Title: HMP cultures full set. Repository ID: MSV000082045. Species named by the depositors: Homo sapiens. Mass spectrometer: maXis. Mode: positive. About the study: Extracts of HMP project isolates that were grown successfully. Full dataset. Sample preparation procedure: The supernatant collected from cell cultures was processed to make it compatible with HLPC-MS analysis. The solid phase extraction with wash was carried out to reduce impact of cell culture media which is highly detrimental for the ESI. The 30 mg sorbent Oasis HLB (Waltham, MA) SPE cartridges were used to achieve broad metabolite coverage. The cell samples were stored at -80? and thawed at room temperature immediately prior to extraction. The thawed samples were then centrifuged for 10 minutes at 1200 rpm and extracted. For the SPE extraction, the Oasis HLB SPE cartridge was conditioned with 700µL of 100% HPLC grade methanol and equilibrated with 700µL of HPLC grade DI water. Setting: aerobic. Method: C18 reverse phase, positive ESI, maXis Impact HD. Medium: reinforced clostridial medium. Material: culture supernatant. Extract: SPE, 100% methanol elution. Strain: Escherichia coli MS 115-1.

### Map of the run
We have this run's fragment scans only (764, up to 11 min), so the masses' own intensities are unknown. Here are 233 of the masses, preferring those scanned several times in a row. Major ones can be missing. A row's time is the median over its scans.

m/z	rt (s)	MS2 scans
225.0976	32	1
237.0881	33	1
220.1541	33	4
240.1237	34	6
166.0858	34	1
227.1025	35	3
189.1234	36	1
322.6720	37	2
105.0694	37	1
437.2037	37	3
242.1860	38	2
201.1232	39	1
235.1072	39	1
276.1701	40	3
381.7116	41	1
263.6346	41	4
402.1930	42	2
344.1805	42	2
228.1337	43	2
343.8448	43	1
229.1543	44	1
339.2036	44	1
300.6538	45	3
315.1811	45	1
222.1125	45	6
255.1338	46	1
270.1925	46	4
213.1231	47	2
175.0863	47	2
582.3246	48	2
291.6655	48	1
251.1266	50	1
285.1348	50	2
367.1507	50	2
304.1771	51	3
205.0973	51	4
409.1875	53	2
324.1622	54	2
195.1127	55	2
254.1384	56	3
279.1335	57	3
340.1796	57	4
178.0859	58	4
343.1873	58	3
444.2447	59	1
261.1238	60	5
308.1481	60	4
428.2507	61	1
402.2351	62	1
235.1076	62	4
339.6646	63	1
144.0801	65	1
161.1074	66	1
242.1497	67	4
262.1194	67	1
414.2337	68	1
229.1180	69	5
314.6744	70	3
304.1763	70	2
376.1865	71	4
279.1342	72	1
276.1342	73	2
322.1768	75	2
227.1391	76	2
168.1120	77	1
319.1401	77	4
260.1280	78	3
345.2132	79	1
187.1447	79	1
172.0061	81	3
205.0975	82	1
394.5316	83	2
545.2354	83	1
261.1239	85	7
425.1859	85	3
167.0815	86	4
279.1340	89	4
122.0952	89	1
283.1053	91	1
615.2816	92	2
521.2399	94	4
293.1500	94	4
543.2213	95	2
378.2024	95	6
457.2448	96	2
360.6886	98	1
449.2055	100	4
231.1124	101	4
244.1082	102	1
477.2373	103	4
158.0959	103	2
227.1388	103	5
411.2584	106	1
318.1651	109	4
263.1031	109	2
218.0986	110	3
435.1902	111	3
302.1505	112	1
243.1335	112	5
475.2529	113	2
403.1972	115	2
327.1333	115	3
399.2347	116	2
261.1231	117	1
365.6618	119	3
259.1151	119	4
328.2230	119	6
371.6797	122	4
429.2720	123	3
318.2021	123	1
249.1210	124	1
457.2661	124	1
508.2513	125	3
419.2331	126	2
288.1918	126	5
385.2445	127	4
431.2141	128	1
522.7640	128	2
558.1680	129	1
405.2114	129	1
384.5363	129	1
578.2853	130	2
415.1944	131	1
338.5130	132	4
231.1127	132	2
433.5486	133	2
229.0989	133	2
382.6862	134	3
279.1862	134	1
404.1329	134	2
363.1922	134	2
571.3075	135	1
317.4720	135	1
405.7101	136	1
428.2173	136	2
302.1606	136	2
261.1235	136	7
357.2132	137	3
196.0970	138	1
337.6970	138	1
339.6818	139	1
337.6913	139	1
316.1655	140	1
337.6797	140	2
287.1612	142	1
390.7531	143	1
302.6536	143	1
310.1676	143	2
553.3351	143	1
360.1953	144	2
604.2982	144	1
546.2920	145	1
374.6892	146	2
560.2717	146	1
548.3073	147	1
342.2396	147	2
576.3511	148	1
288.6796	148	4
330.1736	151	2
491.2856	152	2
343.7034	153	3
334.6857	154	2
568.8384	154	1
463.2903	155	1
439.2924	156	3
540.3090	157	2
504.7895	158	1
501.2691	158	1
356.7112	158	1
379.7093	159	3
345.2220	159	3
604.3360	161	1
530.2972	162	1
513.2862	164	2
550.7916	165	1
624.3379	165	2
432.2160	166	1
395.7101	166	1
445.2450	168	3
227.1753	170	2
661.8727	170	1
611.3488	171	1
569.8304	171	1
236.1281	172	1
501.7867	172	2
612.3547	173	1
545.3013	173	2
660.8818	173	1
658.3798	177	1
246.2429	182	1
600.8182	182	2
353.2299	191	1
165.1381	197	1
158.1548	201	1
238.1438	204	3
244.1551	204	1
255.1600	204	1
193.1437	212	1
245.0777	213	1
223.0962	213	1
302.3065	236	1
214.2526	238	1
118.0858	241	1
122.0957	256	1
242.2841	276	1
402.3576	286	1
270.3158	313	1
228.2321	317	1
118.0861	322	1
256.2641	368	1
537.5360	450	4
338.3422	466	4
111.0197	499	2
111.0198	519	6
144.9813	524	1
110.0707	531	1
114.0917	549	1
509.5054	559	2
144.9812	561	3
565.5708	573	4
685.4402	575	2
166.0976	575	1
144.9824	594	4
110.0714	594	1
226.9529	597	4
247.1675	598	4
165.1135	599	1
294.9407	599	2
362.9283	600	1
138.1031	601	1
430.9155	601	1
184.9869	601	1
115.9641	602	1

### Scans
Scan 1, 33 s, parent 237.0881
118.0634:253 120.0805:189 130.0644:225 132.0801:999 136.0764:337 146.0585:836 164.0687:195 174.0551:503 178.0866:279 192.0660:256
Likely Formylkynurenine, NC(CC(=O)c1ccccc1NC=O)C(=O)O (C11H12N2O4, [M+H]+).
Peaks: 192.0660 C10H10NO3+ (CH3NO lost); 178.0866 C10H12NO2+ (CHNO2 lost); 174.0551 C10H8NO2+ (CH5NO2 lost); 146.0585 C9H8NO+ (C2H5NO3 lost); 136.0764 C8H10NO+; 132.0801 C9H10N+; 130.0644 C9H8N+
Possible structures for C11H12N2O4 [M+H]+ (probability): Formylkynurenine, NC(CC(=O)c1ccccc1NC=O)C(=O)O: 0.78; NC(=O)c1ccccc1NC(=O)CCC(=O)O: 0.08; 4-(2-aminophenyl)-2-formamido-4-oxobutanoic acid, Nc1ccccc1C(=O)CC(NC=O)C(=O)O: 0.03; not listed: 0.11

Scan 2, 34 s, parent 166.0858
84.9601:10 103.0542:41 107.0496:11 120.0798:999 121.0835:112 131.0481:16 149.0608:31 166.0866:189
Phenylalanine, C9H11NO2, [M+H]+, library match (level 2). SMILES NC(Cc1ccccc1)C(=O)O Regioisomers cannot be ruled out by MS2.
Peaks: 166.0866 C9H12NO2+ (precursor); 131.0481 C9H7O+ (H2O + NH3 lost); 107.0496 C7H7O+ (C2H5NO lost); 103.0542 C8H7+ (CH5NO2 lost)

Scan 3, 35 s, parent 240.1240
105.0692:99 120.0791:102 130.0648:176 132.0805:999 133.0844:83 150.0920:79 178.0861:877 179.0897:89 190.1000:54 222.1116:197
Tentatively CC(NC(Cc1ccccc1)C(=O)O)C(O)O or a related isomer (C12H17NO4, [M+H]+).
Peaks: 222.1116 C12H16NO3+ (H2O lost); 178.0861 C10H12NO2+ (C2H6O2 lost); 150.0920 C9H12NO+ (C3H6O3 lost); 132.0805 C9H10N+; 130.0648 C9H8N+; 105.0692 C8H9+
Possible structures for C12H17NO4 [M+H]+ (probability): CC(NC(Cc1ccccc1)C(=O)O)C(O)O: 0.50; 2-(2,3-dihydroxypropylamino)-3-phenylpropanoic acid, O=C(O)C(Cc1ccccc1)NCC(O)CO: 0.10; 3-hydroxy-2-[(2-hydroxy-2-phenylethyl)amino]butanoic acid, CC(O)C(NCC(O)c1ccccc1)C(=O)O: 0.08; not listed: 0.32

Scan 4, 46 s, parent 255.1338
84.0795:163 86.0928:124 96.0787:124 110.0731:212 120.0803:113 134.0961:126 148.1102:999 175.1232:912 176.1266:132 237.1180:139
Tentatively pyrraline, NC(CCCCn1c(C=O)ccc1CO)C(=O)O or a related isomer (C12H18N2O4, [M+H]+).
Peaks: 175.1232 C11H15N2+ (CH4O4 lost); 134.0961 C9H12N+; 84.0795 C5H10N+
Possible structures for C12H18N2O4 [M+H]+ (probability): pyrraline, NC(CCCCn1c(C=O)ccc1CO)C(=O)O: 0.48; not listed: 0.52

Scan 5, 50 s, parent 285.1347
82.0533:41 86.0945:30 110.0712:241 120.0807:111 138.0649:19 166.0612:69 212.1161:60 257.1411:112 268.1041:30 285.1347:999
Tentatively CYCLO(-HIS-PHE), O=C1NC(Cc2cnc[nH]2)C(=O)NC1Cc1ccccc1 or a related isomer (C15H16N4O2, [M+H]+). Likely class: Carboxylic acids and derivatives.
Peaks: 285.1347 C15H17N4O2+ (precursor); 212.1161 C13H14N3+ (C2H3NO2 lost); 166.0612 C7H8N3O2+; 138.0649 C6H8N3O+; 110.0712 C5H8N3+

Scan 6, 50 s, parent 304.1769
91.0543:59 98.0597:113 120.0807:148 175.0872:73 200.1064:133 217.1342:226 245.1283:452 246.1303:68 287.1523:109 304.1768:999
[M+H]+ of C15H21N5O2; probably N=C(N)NCCCC1NC(=O)C(Cc2ccccc2)NC1=O or a near isomer. Likely class: Carboxylic acids and derivatives.
Peaks: 304.1768 C15H22N5O2+ (precursor); 245.1283 C14H17N2O2+ (CH5N3 lost); 217.1342 C13H17N2O+ (C2H5N3O lost); 200.1064 C13H14NO+; 175.0872 C10H11N2O+; 98.0597 C5H8NO+; 91.0543 C7H7+

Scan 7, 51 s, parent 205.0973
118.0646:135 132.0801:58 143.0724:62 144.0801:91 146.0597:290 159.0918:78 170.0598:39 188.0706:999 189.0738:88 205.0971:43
Level 2: Tryptophan | C11H12N2O2 | [M+H]+ | NC(Cc1c[nH]c2ccccc12)C(=O)O Could also be O=C(O)CNCc1c[nH]c2ccccc12.
Peaks: 205.0971 C11H13N2O2+ (precursor); 188.0706 C11H10NO2+ (NH3 lost); 170.0598 C11H8NO+ (H2O + NH3 lost); 159.0918 C10H11N2+ (CH2O2 lost); 146.0597 C9H8NO+ (C2H5NO lost); 144.0801 C10H10N+ (CH3NO2 lost); 132.0801 C9H10N+ (C2H3NO2 lost); 118.0646 C8H8N+ (C3H5NO2 lost)

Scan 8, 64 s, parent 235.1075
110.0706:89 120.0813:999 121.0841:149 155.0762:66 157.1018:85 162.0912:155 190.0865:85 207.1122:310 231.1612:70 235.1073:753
Tentatively CYCLO(-PHE-SER), O=C1NC(Cc2ccccc2)C(=O)NC1CO or a related isomer (C12H14N2O3, [M+H]+). Likely class: Carboxylic acids and derivatives.
Peaks: 235.1073 C12H15N2O3+ (precursor); 207.1122 C11H15N2O2+ (CO lost); 190.0865 C11H12NO2+ (CH3NO lost); 162.0912 C10H12NO+ (C2H3NO2 lost)

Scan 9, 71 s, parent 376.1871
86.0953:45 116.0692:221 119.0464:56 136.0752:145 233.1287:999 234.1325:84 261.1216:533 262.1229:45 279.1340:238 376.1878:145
[M+H]+ of C19H25N3O5; probably Pro-Tyr-Pro, O=C(NC(Cc1ccc(O)cc1)C(=O)N1CCCC1C(=O)O)C1CCCN1 or a near isomer.
Peaks: 376.1878 C19H26N3O5+ (precursor); 279.1340 C14H19N2O4+ (C5H7NO lost); 261.1216 C14H17N2O3+; 233.1287 C13H17N2O2+; 136.0752 C8H10NO+; 116.0692 C5H10NO2+; 86.0953 C5H12N+

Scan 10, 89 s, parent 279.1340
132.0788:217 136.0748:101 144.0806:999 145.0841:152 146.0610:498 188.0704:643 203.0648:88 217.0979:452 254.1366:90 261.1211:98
[M+H]+ of C14H18N2O4; probably CC(NC(Cc1c[nH]c2ccccc12)C(=O)O)C(O)O or a near isomer.
Peaks: 261.1211 C14H17N2O3+ (H2O lost); 217.0979 C12H13N2O2+ (C2H6O2 lost); 188.0704 C11H10NO2+ (C3H9NO2 lost); 144.0806 C10H10N+; 136.0748 C8H10NO+
Possible structures for C14H18N2O4 [M+H]+ (probability): CC(NC(Cc1c[nH]c2ccccc12)C(=O)O)C(O)O: 0.32; O=C(O)C(Cc1c[nH]c2ccccc12)NCC(O)CO: 0.06; not listed: 0.62

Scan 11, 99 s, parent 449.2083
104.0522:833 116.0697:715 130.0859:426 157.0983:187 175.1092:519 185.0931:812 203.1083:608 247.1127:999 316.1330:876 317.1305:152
[M+H]+ of C18H32N4O7S; probably CSCCC(NC(=O)C(NC(=O)C(N)C(C)O)C(C)O)C(=O)N1CCCC1C(=O)O or a near isomer. Likely class: Carboxylic acids and derivatives.
Peaks: 317.1305 C17H21N2O2S+; 247.1127 C15H19OS+; 185.0931 C11H11N3+•; 175.1092 C10H13N3+•; 130.0859 C6H12NO2+; 116.0697 C5H10NO2+; 104.0522 C4H10NS+

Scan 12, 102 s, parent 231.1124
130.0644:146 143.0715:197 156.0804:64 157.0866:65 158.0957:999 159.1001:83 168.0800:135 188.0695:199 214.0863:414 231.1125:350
Putatively Tetrahydroharman-3-carboxylic acid (C13H14N2O2, [M+H]+): c1cccc2c3c([nH]c12)C(C)NC(C(=O)O)C3. (Alkaloids and derivatives > Harmala alkaloids).
Peaks: 231.1125 C13H15N2O2+ (precursor); 214.0863 C13H12NO2+ (NH3 lost); 188.0695 C11H10NO2+ (C2H5N lost); 168.0800 C12H10N+ (CH5NO2 lost); 158.0957 C11H12N+ (C2H3NO2 lost); 156.0804 C11H10N+ (C2H5NO2 lost); 143.0715 C10H9N+•; 130.0644 C9H8N+ indolylmethyl (quinolinium)

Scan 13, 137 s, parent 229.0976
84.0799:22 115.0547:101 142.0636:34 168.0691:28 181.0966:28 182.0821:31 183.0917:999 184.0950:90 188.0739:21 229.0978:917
Likely CC1=NC(C(=O)O)Cc2c1[nH]c1ccccc21 (C13H12N2O2, [M+H]+).
Peaks: 229.0978 C13H13N2O2+ (precursor); 183.0917 C12H11N2+ (CH2O2 lost); 115.0547 C9H7+
Possible structures for C13H12N2O2 [M+H]+ (probability): CC1=NC(C(=O)O)Cc2c1[nH]c1ccccc21: 0.72; not listed: 0.28

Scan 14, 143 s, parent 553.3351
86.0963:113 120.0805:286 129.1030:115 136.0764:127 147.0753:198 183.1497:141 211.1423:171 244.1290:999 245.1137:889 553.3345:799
Tentatively CC(C)CC(N)C(=O)N1CCCC1C(=O)NC(C(=O)N1CCCC1C(=O)NC(CCC(N)=O)C(=O)O)C(C)C or a related isomer (C26H44N6O7, [M+H]+).
Peaks: 553.3345 C26H45N6O7+ (precursor); 244.1290 C10H18N3O4+; 183.1497 C10H19N2O+; 147.0753 C5H11N2O3+; 136.0764 C8H10NO+; 129.1030 C6H13N2O+; 86.0963 C5H12N+

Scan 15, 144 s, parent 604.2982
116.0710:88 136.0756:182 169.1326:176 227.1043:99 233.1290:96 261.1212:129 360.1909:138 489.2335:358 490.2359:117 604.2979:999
[M+H]+ of C29H41N5O9; probably beta-casochemotide-1, CC(C)C(NC(=O)C1CCCN1C(=O)C(N)Cc1ccc(O)cc1)C(=O)NC(CCC(=O)O)C(=O)N1CCCC1C(=O)O or a near isomer. Likely class: Polypeptides.
Peaks: 604.2979 C29H42N5O9+ (precursor); 489.2335 C24H33N4O7+; 360.1909 C19H26N3O4+; 233.1290 C13H17N2O2+; 169.1326 C9H17N2O+; 136.0756 C8H10NO+; 116.0710 C5H10NO2+

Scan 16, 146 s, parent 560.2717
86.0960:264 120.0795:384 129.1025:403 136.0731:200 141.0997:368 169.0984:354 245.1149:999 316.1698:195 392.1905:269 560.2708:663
Tentatively CC(N)C(=O)N1CCCC1C(=O)NC(Cc1ccccc1)C(=O)N1CCCC1C(=O)NC(CCC(=O)O)C(=O)O or a related isomer (C27H37N5O8, [M+H]+). This scan alone may not settle the call.
Peaks: 560.2708 C27H38N5O8+ (precursor); 392.1905 C18H26N5O5+; 129.1025 C6H13N2O+; 86.0960 C5H12N+

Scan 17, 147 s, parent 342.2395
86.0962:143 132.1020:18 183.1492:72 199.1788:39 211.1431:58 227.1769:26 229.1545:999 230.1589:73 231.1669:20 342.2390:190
C17H31N3O4, seen as [M+H]+. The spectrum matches diprotin A, CCC(C)C(N)C(=O)N1CCCC1C(=O)NC(C(=O)O)C(C)CC (MSI level 2). A positional isomer or stereoisomer could give the same spectrum.
Peaks: 342.2390 C17H32N3O4+ (precursor); 229.1545 C11H21N2O3+; 211.1431 C11H19N2O2+; 183.1492 C10H19N2O+; 132.1020 C6H14NO2+; 86.0962 C5H12N+

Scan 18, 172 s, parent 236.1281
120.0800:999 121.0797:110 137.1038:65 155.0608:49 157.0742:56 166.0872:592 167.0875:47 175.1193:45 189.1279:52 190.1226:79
C13H17NO3, seen as [M+H]+. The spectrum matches Phe-C4:0, C(=O)(CCC)NC(Cc1ccccc1)C(=O)O (MSI level 2).
Peaks: 190.1226 C12H16NO+ (CH2O2 lost)

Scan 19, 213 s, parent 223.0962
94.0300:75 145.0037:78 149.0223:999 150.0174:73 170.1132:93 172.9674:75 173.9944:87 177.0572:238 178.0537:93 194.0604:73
Tentatively Diethyl phthalate, CCOC(=O)c1ccccc1C(=O)OCC or a related isomer (C12H14O4, [M+H]+). Likely class: Benzene and substituted derivatives.
Peaks: 149.0223 C8H5O3+ (C4H10O lost)
Possible structures for C12H14O4 [M+H]+ (probability): Diethyl phthalate, CCOC(=O)c1ccccc1C(=O)OCC: 0.44; not listed: 0.56

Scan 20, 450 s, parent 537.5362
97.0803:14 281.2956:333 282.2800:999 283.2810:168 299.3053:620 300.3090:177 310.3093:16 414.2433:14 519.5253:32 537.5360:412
Tentatively N-[2-(hexadecanoylamino)ethyl]hexadecanamide, CCCCCCCCCCCCCCCC(=O)NCCNC(=O)CCCCCCCCCCCCCCC or a related isomer (C34H68N2O2, [M+H]+). Likely class: Fatty Acyls.
Peaks: 537.5360 C34H69N2O2+ (precursor); 299.3053 C18H39N2O+; 282.2800 C18H36NO+; 281.2956 C18H37N2+

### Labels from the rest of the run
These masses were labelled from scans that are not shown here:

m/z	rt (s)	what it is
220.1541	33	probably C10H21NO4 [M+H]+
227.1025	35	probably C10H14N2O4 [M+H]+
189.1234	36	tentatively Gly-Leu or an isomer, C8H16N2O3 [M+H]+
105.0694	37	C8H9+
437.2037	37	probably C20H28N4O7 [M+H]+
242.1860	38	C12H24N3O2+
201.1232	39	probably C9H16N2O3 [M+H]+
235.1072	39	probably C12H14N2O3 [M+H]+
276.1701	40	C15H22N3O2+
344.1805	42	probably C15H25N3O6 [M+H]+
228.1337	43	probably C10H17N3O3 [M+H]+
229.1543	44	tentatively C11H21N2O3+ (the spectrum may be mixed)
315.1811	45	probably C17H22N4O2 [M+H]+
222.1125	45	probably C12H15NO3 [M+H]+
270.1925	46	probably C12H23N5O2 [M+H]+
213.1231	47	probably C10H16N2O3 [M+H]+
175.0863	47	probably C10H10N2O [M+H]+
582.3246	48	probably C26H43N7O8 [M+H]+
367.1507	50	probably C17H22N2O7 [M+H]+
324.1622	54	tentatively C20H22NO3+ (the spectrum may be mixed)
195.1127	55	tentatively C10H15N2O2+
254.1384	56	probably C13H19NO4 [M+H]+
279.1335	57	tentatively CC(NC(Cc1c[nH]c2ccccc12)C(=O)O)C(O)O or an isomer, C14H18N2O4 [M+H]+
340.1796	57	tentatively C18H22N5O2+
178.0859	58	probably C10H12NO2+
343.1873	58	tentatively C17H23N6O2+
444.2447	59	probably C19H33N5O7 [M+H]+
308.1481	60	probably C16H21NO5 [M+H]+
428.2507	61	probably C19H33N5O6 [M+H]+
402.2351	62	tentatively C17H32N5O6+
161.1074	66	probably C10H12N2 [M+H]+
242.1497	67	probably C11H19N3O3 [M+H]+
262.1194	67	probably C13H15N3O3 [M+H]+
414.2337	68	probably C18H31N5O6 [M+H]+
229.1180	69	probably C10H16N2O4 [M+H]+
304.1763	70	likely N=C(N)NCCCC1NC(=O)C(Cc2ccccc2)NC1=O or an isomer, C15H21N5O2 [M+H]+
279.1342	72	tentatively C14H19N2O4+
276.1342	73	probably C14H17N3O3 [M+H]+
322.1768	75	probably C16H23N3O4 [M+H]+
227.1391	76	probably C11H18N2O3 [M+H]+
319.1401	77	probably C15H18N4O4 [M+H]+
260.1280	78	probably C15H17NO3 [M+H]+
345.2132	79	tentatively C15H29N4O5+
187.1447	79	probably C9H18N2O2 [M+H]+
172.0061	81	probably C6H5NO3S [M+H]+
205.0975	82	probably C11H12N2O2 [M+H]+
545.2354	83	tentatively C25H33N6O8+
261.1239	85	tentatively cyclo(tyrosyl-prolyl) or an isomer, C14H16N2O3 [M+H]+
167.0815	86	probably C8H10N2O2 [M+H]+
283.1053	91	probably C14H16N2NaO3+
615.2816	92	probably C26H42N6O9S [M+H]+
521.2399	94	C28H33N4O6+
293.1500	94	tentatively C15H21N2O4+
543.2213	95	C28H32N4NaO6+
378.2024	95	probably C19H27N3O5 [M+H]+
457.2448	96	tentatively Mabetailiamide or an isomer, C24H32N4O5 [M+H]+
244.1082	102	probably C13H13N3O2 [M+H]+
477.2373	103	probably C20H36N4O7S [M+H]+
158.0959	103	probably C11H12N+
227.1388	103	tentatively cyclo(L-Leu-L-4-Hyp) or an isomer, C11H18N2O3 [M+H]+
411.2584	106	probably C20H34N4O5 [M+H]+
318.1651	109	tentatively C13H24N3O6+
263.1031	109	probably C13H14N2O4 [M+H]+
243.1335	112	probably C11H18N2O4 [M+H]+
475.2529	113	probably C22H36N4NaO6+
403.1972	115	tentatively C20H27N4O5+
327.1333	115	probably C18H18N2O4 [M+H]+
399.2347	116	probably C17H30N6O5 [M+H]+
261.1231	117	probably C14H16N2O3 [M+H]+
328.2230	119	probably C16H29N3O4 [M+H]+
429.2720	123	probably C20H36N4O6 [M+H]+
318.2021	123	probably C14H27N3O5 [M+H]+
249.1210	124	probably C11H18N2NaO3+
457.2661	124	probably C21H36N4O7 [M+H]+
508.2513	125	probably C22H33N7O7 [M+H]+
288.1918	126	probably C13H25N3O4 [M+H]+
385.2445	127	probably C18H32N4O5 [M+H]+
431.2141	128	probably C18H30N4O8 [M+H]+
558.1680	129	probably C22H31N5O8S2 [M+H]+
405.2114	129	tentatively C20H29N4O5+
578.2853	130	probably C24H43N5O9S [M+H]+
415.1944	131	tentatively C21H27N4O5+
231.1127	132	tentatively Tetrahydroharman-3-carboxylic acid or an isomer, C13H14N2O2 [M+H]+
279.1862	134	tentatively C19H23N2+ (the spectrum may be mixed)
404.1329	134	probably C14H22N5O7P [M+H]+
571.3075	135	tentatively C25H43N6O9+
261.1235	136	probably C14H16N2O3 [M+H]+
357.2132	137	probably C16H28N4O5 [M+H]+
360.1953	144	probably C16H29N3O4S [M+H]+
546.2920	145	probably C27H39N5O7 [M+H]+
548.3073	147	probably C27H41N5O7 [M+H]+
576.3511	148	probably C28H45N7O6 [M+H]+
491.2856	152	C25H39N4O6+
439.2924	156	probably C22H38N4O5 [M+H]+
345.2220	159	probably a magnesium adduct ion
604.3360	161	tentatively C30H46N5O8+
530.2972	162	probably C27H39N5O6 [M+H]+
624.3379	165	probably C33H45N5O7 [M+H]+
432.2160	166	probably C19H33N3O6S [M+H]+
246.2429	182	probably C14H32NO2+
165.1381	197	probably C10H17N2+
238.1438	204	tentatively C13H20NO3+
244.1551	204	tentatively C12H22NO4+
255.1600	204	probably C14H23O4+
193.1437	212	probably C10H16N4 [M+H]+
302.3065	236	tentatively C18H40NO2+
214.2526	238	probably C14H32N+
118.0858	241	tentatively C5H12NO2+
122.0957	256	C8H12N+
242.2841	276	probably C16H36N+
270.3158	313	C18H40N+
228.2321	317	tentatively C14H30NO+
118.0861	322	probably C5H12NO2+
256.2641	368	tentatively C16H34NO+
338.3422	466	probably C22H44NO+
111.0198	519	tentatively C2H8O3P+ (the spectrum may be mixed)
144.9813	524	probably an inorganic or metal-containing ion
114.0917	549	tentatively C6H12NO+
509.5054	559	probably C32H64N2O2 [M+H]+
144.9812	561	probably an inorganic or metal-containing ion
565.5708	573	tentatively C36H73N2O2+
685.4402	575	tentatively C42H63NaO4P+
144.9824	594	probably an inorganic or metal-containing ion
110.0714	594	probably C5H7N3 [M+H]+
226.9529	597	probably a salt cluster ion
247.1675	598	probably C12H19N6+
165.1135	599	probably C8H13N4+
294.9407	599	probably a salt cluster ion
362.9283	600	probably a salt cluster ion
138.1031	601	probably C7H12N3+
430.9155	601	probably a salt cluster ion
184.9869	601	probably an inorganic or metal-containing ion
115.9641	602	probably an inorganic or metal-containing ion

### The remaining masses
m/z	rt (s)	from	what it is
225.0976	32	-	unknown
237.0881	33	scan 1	likely Formylkynurenine, C11H12N2O4 [M+H]+
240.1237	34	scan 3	tentatively CC(NC(Cc1ccccc1)C(=O)O)C(O)O or an isomer, C12H17NO4 [M+H]+
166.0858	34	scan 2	putatively Phenylalanine, C9H11NO2 [M+H]+
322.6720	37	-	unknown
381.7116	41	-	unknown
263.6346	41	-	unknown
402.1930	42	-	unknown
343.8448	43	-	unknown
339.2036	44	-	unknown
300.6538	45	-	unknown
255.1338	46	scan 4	tentatively pyrraline or an isomer, C12H18N2O4 [M+H]+
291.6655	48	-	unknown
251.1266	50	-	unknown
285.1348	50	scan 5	tentatively CYCLO(-HIS-PHE) or an isomer, C15H16N4O2 [M+H]+
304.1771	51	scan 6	likely N=C(N)NCCCC1NC(=O)C(Cc2ccccc2)NC1=O or an isomer, C15H21N5O2 [M+H]+
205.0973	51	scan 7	putatively Tryptophan or an isomer, C11H12N2O2 [M+H]+
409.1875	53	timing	probably [2M+H]+ of the molecule that gives 205.0973 (putatively Tryptophan or an isomer)
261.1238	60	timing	probably [M+H-H2O]+ of the molecule that gives 279.1335 (tentatively CC(NC(Cc1c[nH]c2ccccc12)C(=O)O)C(O)O or an isomer)
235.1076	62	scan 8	tentatively CYCLO(-PHE-SER) or an isomer, C12H14N2O3 [M+H]+
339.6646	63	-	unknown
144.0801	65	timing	probably [M+H-NH3]+ of the molecule that gives 161.1074 (C10H12N2)
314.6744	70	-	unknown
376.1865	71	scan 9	likely Pro-Tyr-Pro or an isomer, C19H25N3O5 [M+H]+
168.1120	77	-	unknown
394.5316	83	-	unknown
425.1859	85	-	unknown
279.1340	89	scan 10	likely CC(NC(Cc1c[nH]c2ccccc12)C(=O)O)C(O)O or an isomer, C14H18N2O4 [M+H]+
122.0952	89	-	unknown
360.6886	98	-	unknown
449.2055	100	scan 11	likely CSCCC(NC(=O)C(NC(=O)C(N)C(C)O)C(C)O)C(=O)N1CCCC1C(=O)O or an isomer, C18H32N4O7S [M+H]+
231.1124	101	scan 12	putatively Tetrahydroharman-3-carboxylic acid, C13H14N2O2 [M+H]+
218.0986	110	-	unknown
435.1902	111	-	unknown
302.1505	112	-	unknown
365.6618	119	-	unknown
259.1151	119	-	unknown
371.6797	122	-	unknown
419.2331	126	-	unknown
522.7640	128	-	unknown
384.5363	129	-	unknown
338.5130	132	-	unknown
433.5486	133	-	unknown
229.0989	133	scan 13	likely CC1=NC(C(=O)O)Cc2c1[nH]c1ccccc21, C13H12N2O2 [M+H]+
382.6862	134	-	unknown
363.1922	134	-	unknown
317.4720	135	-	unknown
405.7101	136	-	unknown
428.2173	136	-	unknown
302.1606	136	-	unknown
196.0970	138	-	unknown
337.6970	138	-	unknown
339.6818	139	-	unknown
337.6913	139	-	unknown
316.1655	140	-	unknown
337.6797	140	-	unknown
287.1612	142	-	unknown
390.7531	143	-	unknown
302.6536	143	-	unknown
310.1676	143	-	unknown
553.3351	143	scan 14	tentatively CC(C)CC(N)C(=O)N1CCCC1C(=O)NC(C(=O)N1CCCC1C(=O)NC(CCC(N)=O)C(=O)O)C(C)C or an isomer, C26H44N6O7 [M+H]+
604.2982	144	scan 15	likely beta-casochemotide-1 or an isomer, C29H41N5O9 [M+H]+
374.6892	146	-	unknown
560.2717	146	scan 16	tentatively CC(N)C(=O)N1CCCC1C(=O)NC(Cc1ccccc1)C(=O)N1CCCC1C(=O)NC(CCC(=O)O)C(=O)O or an isomer, C27H37N5O8 [M+H]+
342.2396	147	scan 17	putatively diprotin A or an isomer, C17H31N3O4 [M+H]+
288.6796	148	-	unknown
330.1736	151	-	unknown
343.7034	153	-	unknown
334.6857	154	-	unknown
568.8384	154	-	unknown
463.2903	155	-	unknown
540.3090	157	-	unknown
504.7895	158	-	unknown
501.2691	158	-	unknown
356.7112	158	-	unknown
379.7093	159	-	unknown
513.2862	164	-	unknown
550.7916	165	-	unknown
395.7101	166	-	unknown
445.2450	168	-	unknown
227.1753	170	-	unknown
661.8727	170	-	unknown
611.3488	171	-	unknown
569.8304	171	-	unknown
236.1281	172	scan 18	putatively Phe-C4:0, C13H17NO3 [M+H]+
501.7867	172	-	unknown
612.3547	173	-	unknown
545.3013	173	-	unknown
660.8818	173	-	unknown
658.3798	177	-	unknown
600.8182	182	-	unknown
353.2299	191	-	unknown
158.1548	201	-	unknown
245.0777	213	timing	probably [M+Na]+ of the molecule that gives 223.0962 (tentatively Diethyl phthalate or an isomer), usually a lab contaminant
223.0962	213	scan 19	tentatively Diethyl phthalate or an isomer, C12H14O4 [M+H]+, usually a lab contaminant
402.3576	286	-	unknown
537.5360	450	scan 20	tentatively N-[2-(hexadecanoylamino)ethyl]hexadecanamide or an isomer, C34H68N2O2 [M+H]+, usually a lab contaminant
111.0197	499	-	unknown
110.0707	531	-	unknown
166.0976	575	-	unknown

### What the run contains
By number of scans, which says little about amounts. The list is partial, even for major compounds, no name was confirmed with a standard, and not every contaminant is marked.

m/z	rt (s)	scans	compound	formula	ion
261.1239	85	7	tentatively cyclo(tyrosyl-prolyl) or an isomer	C14H16N2O3	[M+H]+
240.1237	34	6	tentatively CC(NC(Cc1ccccc1)C(=O)O)C(O)O or an isomer	C12H17NO4	[M+H]+
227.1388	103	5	tentatively cyclo(L-Leu-L-4-Hyp) or an isomer	C11H18N2O3	[M+H]+
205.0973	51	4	putatively Tryptophan or an isomer	C11H12N2O2	[M+H]+
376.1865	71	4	likely Pro-Tyr-Pro or an isomer	C19H25N3O5	[M+H]+
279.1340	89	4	likely CC(NC(Cc1c[nH]c2ccccc12)C(=O)O)C(O)O or an isomer	C14H18N2O4	[M+H]+
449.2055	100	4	likely CSCCC(NC(=O)C(NC(=O)C(N)C(C)O)C(C)O)C(=O)N1CCCC1C(=O)O or an isomer	C18H32N4O7S	[M+H]+
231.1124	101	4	putatively Tetrahydroharman-3-carboxylic acid	C13H14N2O2	[M+H]+
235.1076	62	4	tentatively CYCLO(-PHE-SER) or an isomer	C12H14N2O3	[M+H]+
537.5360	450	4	tentatively N-[2-(hexadecanoylamino)ethyl]hexadecanamide or an isomer, usually a lab contaminant	C34H68N2O2	[M+H]+
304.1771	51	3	likely N=C(N)NCCCC1NC(=O)C(Cc2ccccc2)NC1=O or an isomer	C15H21N5O2	[M+H]+
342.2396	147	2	putatively diprotin A or an isomer	C17H31N3O4	[M+H]+
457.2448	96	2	tentatively Mabetailiamide or an isomer	C24H32N4O5	[M+H]+
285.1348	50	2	tentatively CYCLO(-HIS-PHE) or an isomer	C15H16N4O2	[M+H]+
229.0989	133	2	likely CC1=NC(C(=O)O)Cc2c1[nH]c1ccccc21	C13H12N2O2	[M+H]+
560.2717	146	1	tentatively CC(N)C(=O)N1CCCC1C(=O)NC(Cc1ccccc1)C(=O)N1CCCC1C(=O)NC(CCC(=O)O)C(=O)O or an isomer	C27H37N5O8	[M+H]+
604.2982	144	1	likely beta-casochemotide-1 or an isomer	C29H41N5O9	[M+H]+
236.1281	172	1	putatively Phe-C4:0	C13H17NO3	[M+H]+
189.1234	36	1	tentatively Gly-Leu or an isomer	C8H16N2O3	[M+H]+
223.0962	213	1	tentatively Diethyl phthalate or an isomer, usually a lab contaminant	C12H14O4	[M+H]+
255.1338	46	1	tentatively pyrraline or an isomer	C12H18N2O4	[M+H]+
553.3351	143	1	tentatively CC(C)CC(N)C(=O)N1CCCC1C(=O)NC(C(=O)N1CCCC1C(=O)NC(CCC(N)=O)C(=O)O)C(C)C or an isomer	C26H44N6O7	[M+H]+
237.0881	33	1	likely Formylkynurenine	C11H12N2O4	[M+H]+
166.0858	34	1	putatively Phenylalanine	C9H11NO2	[M+H]+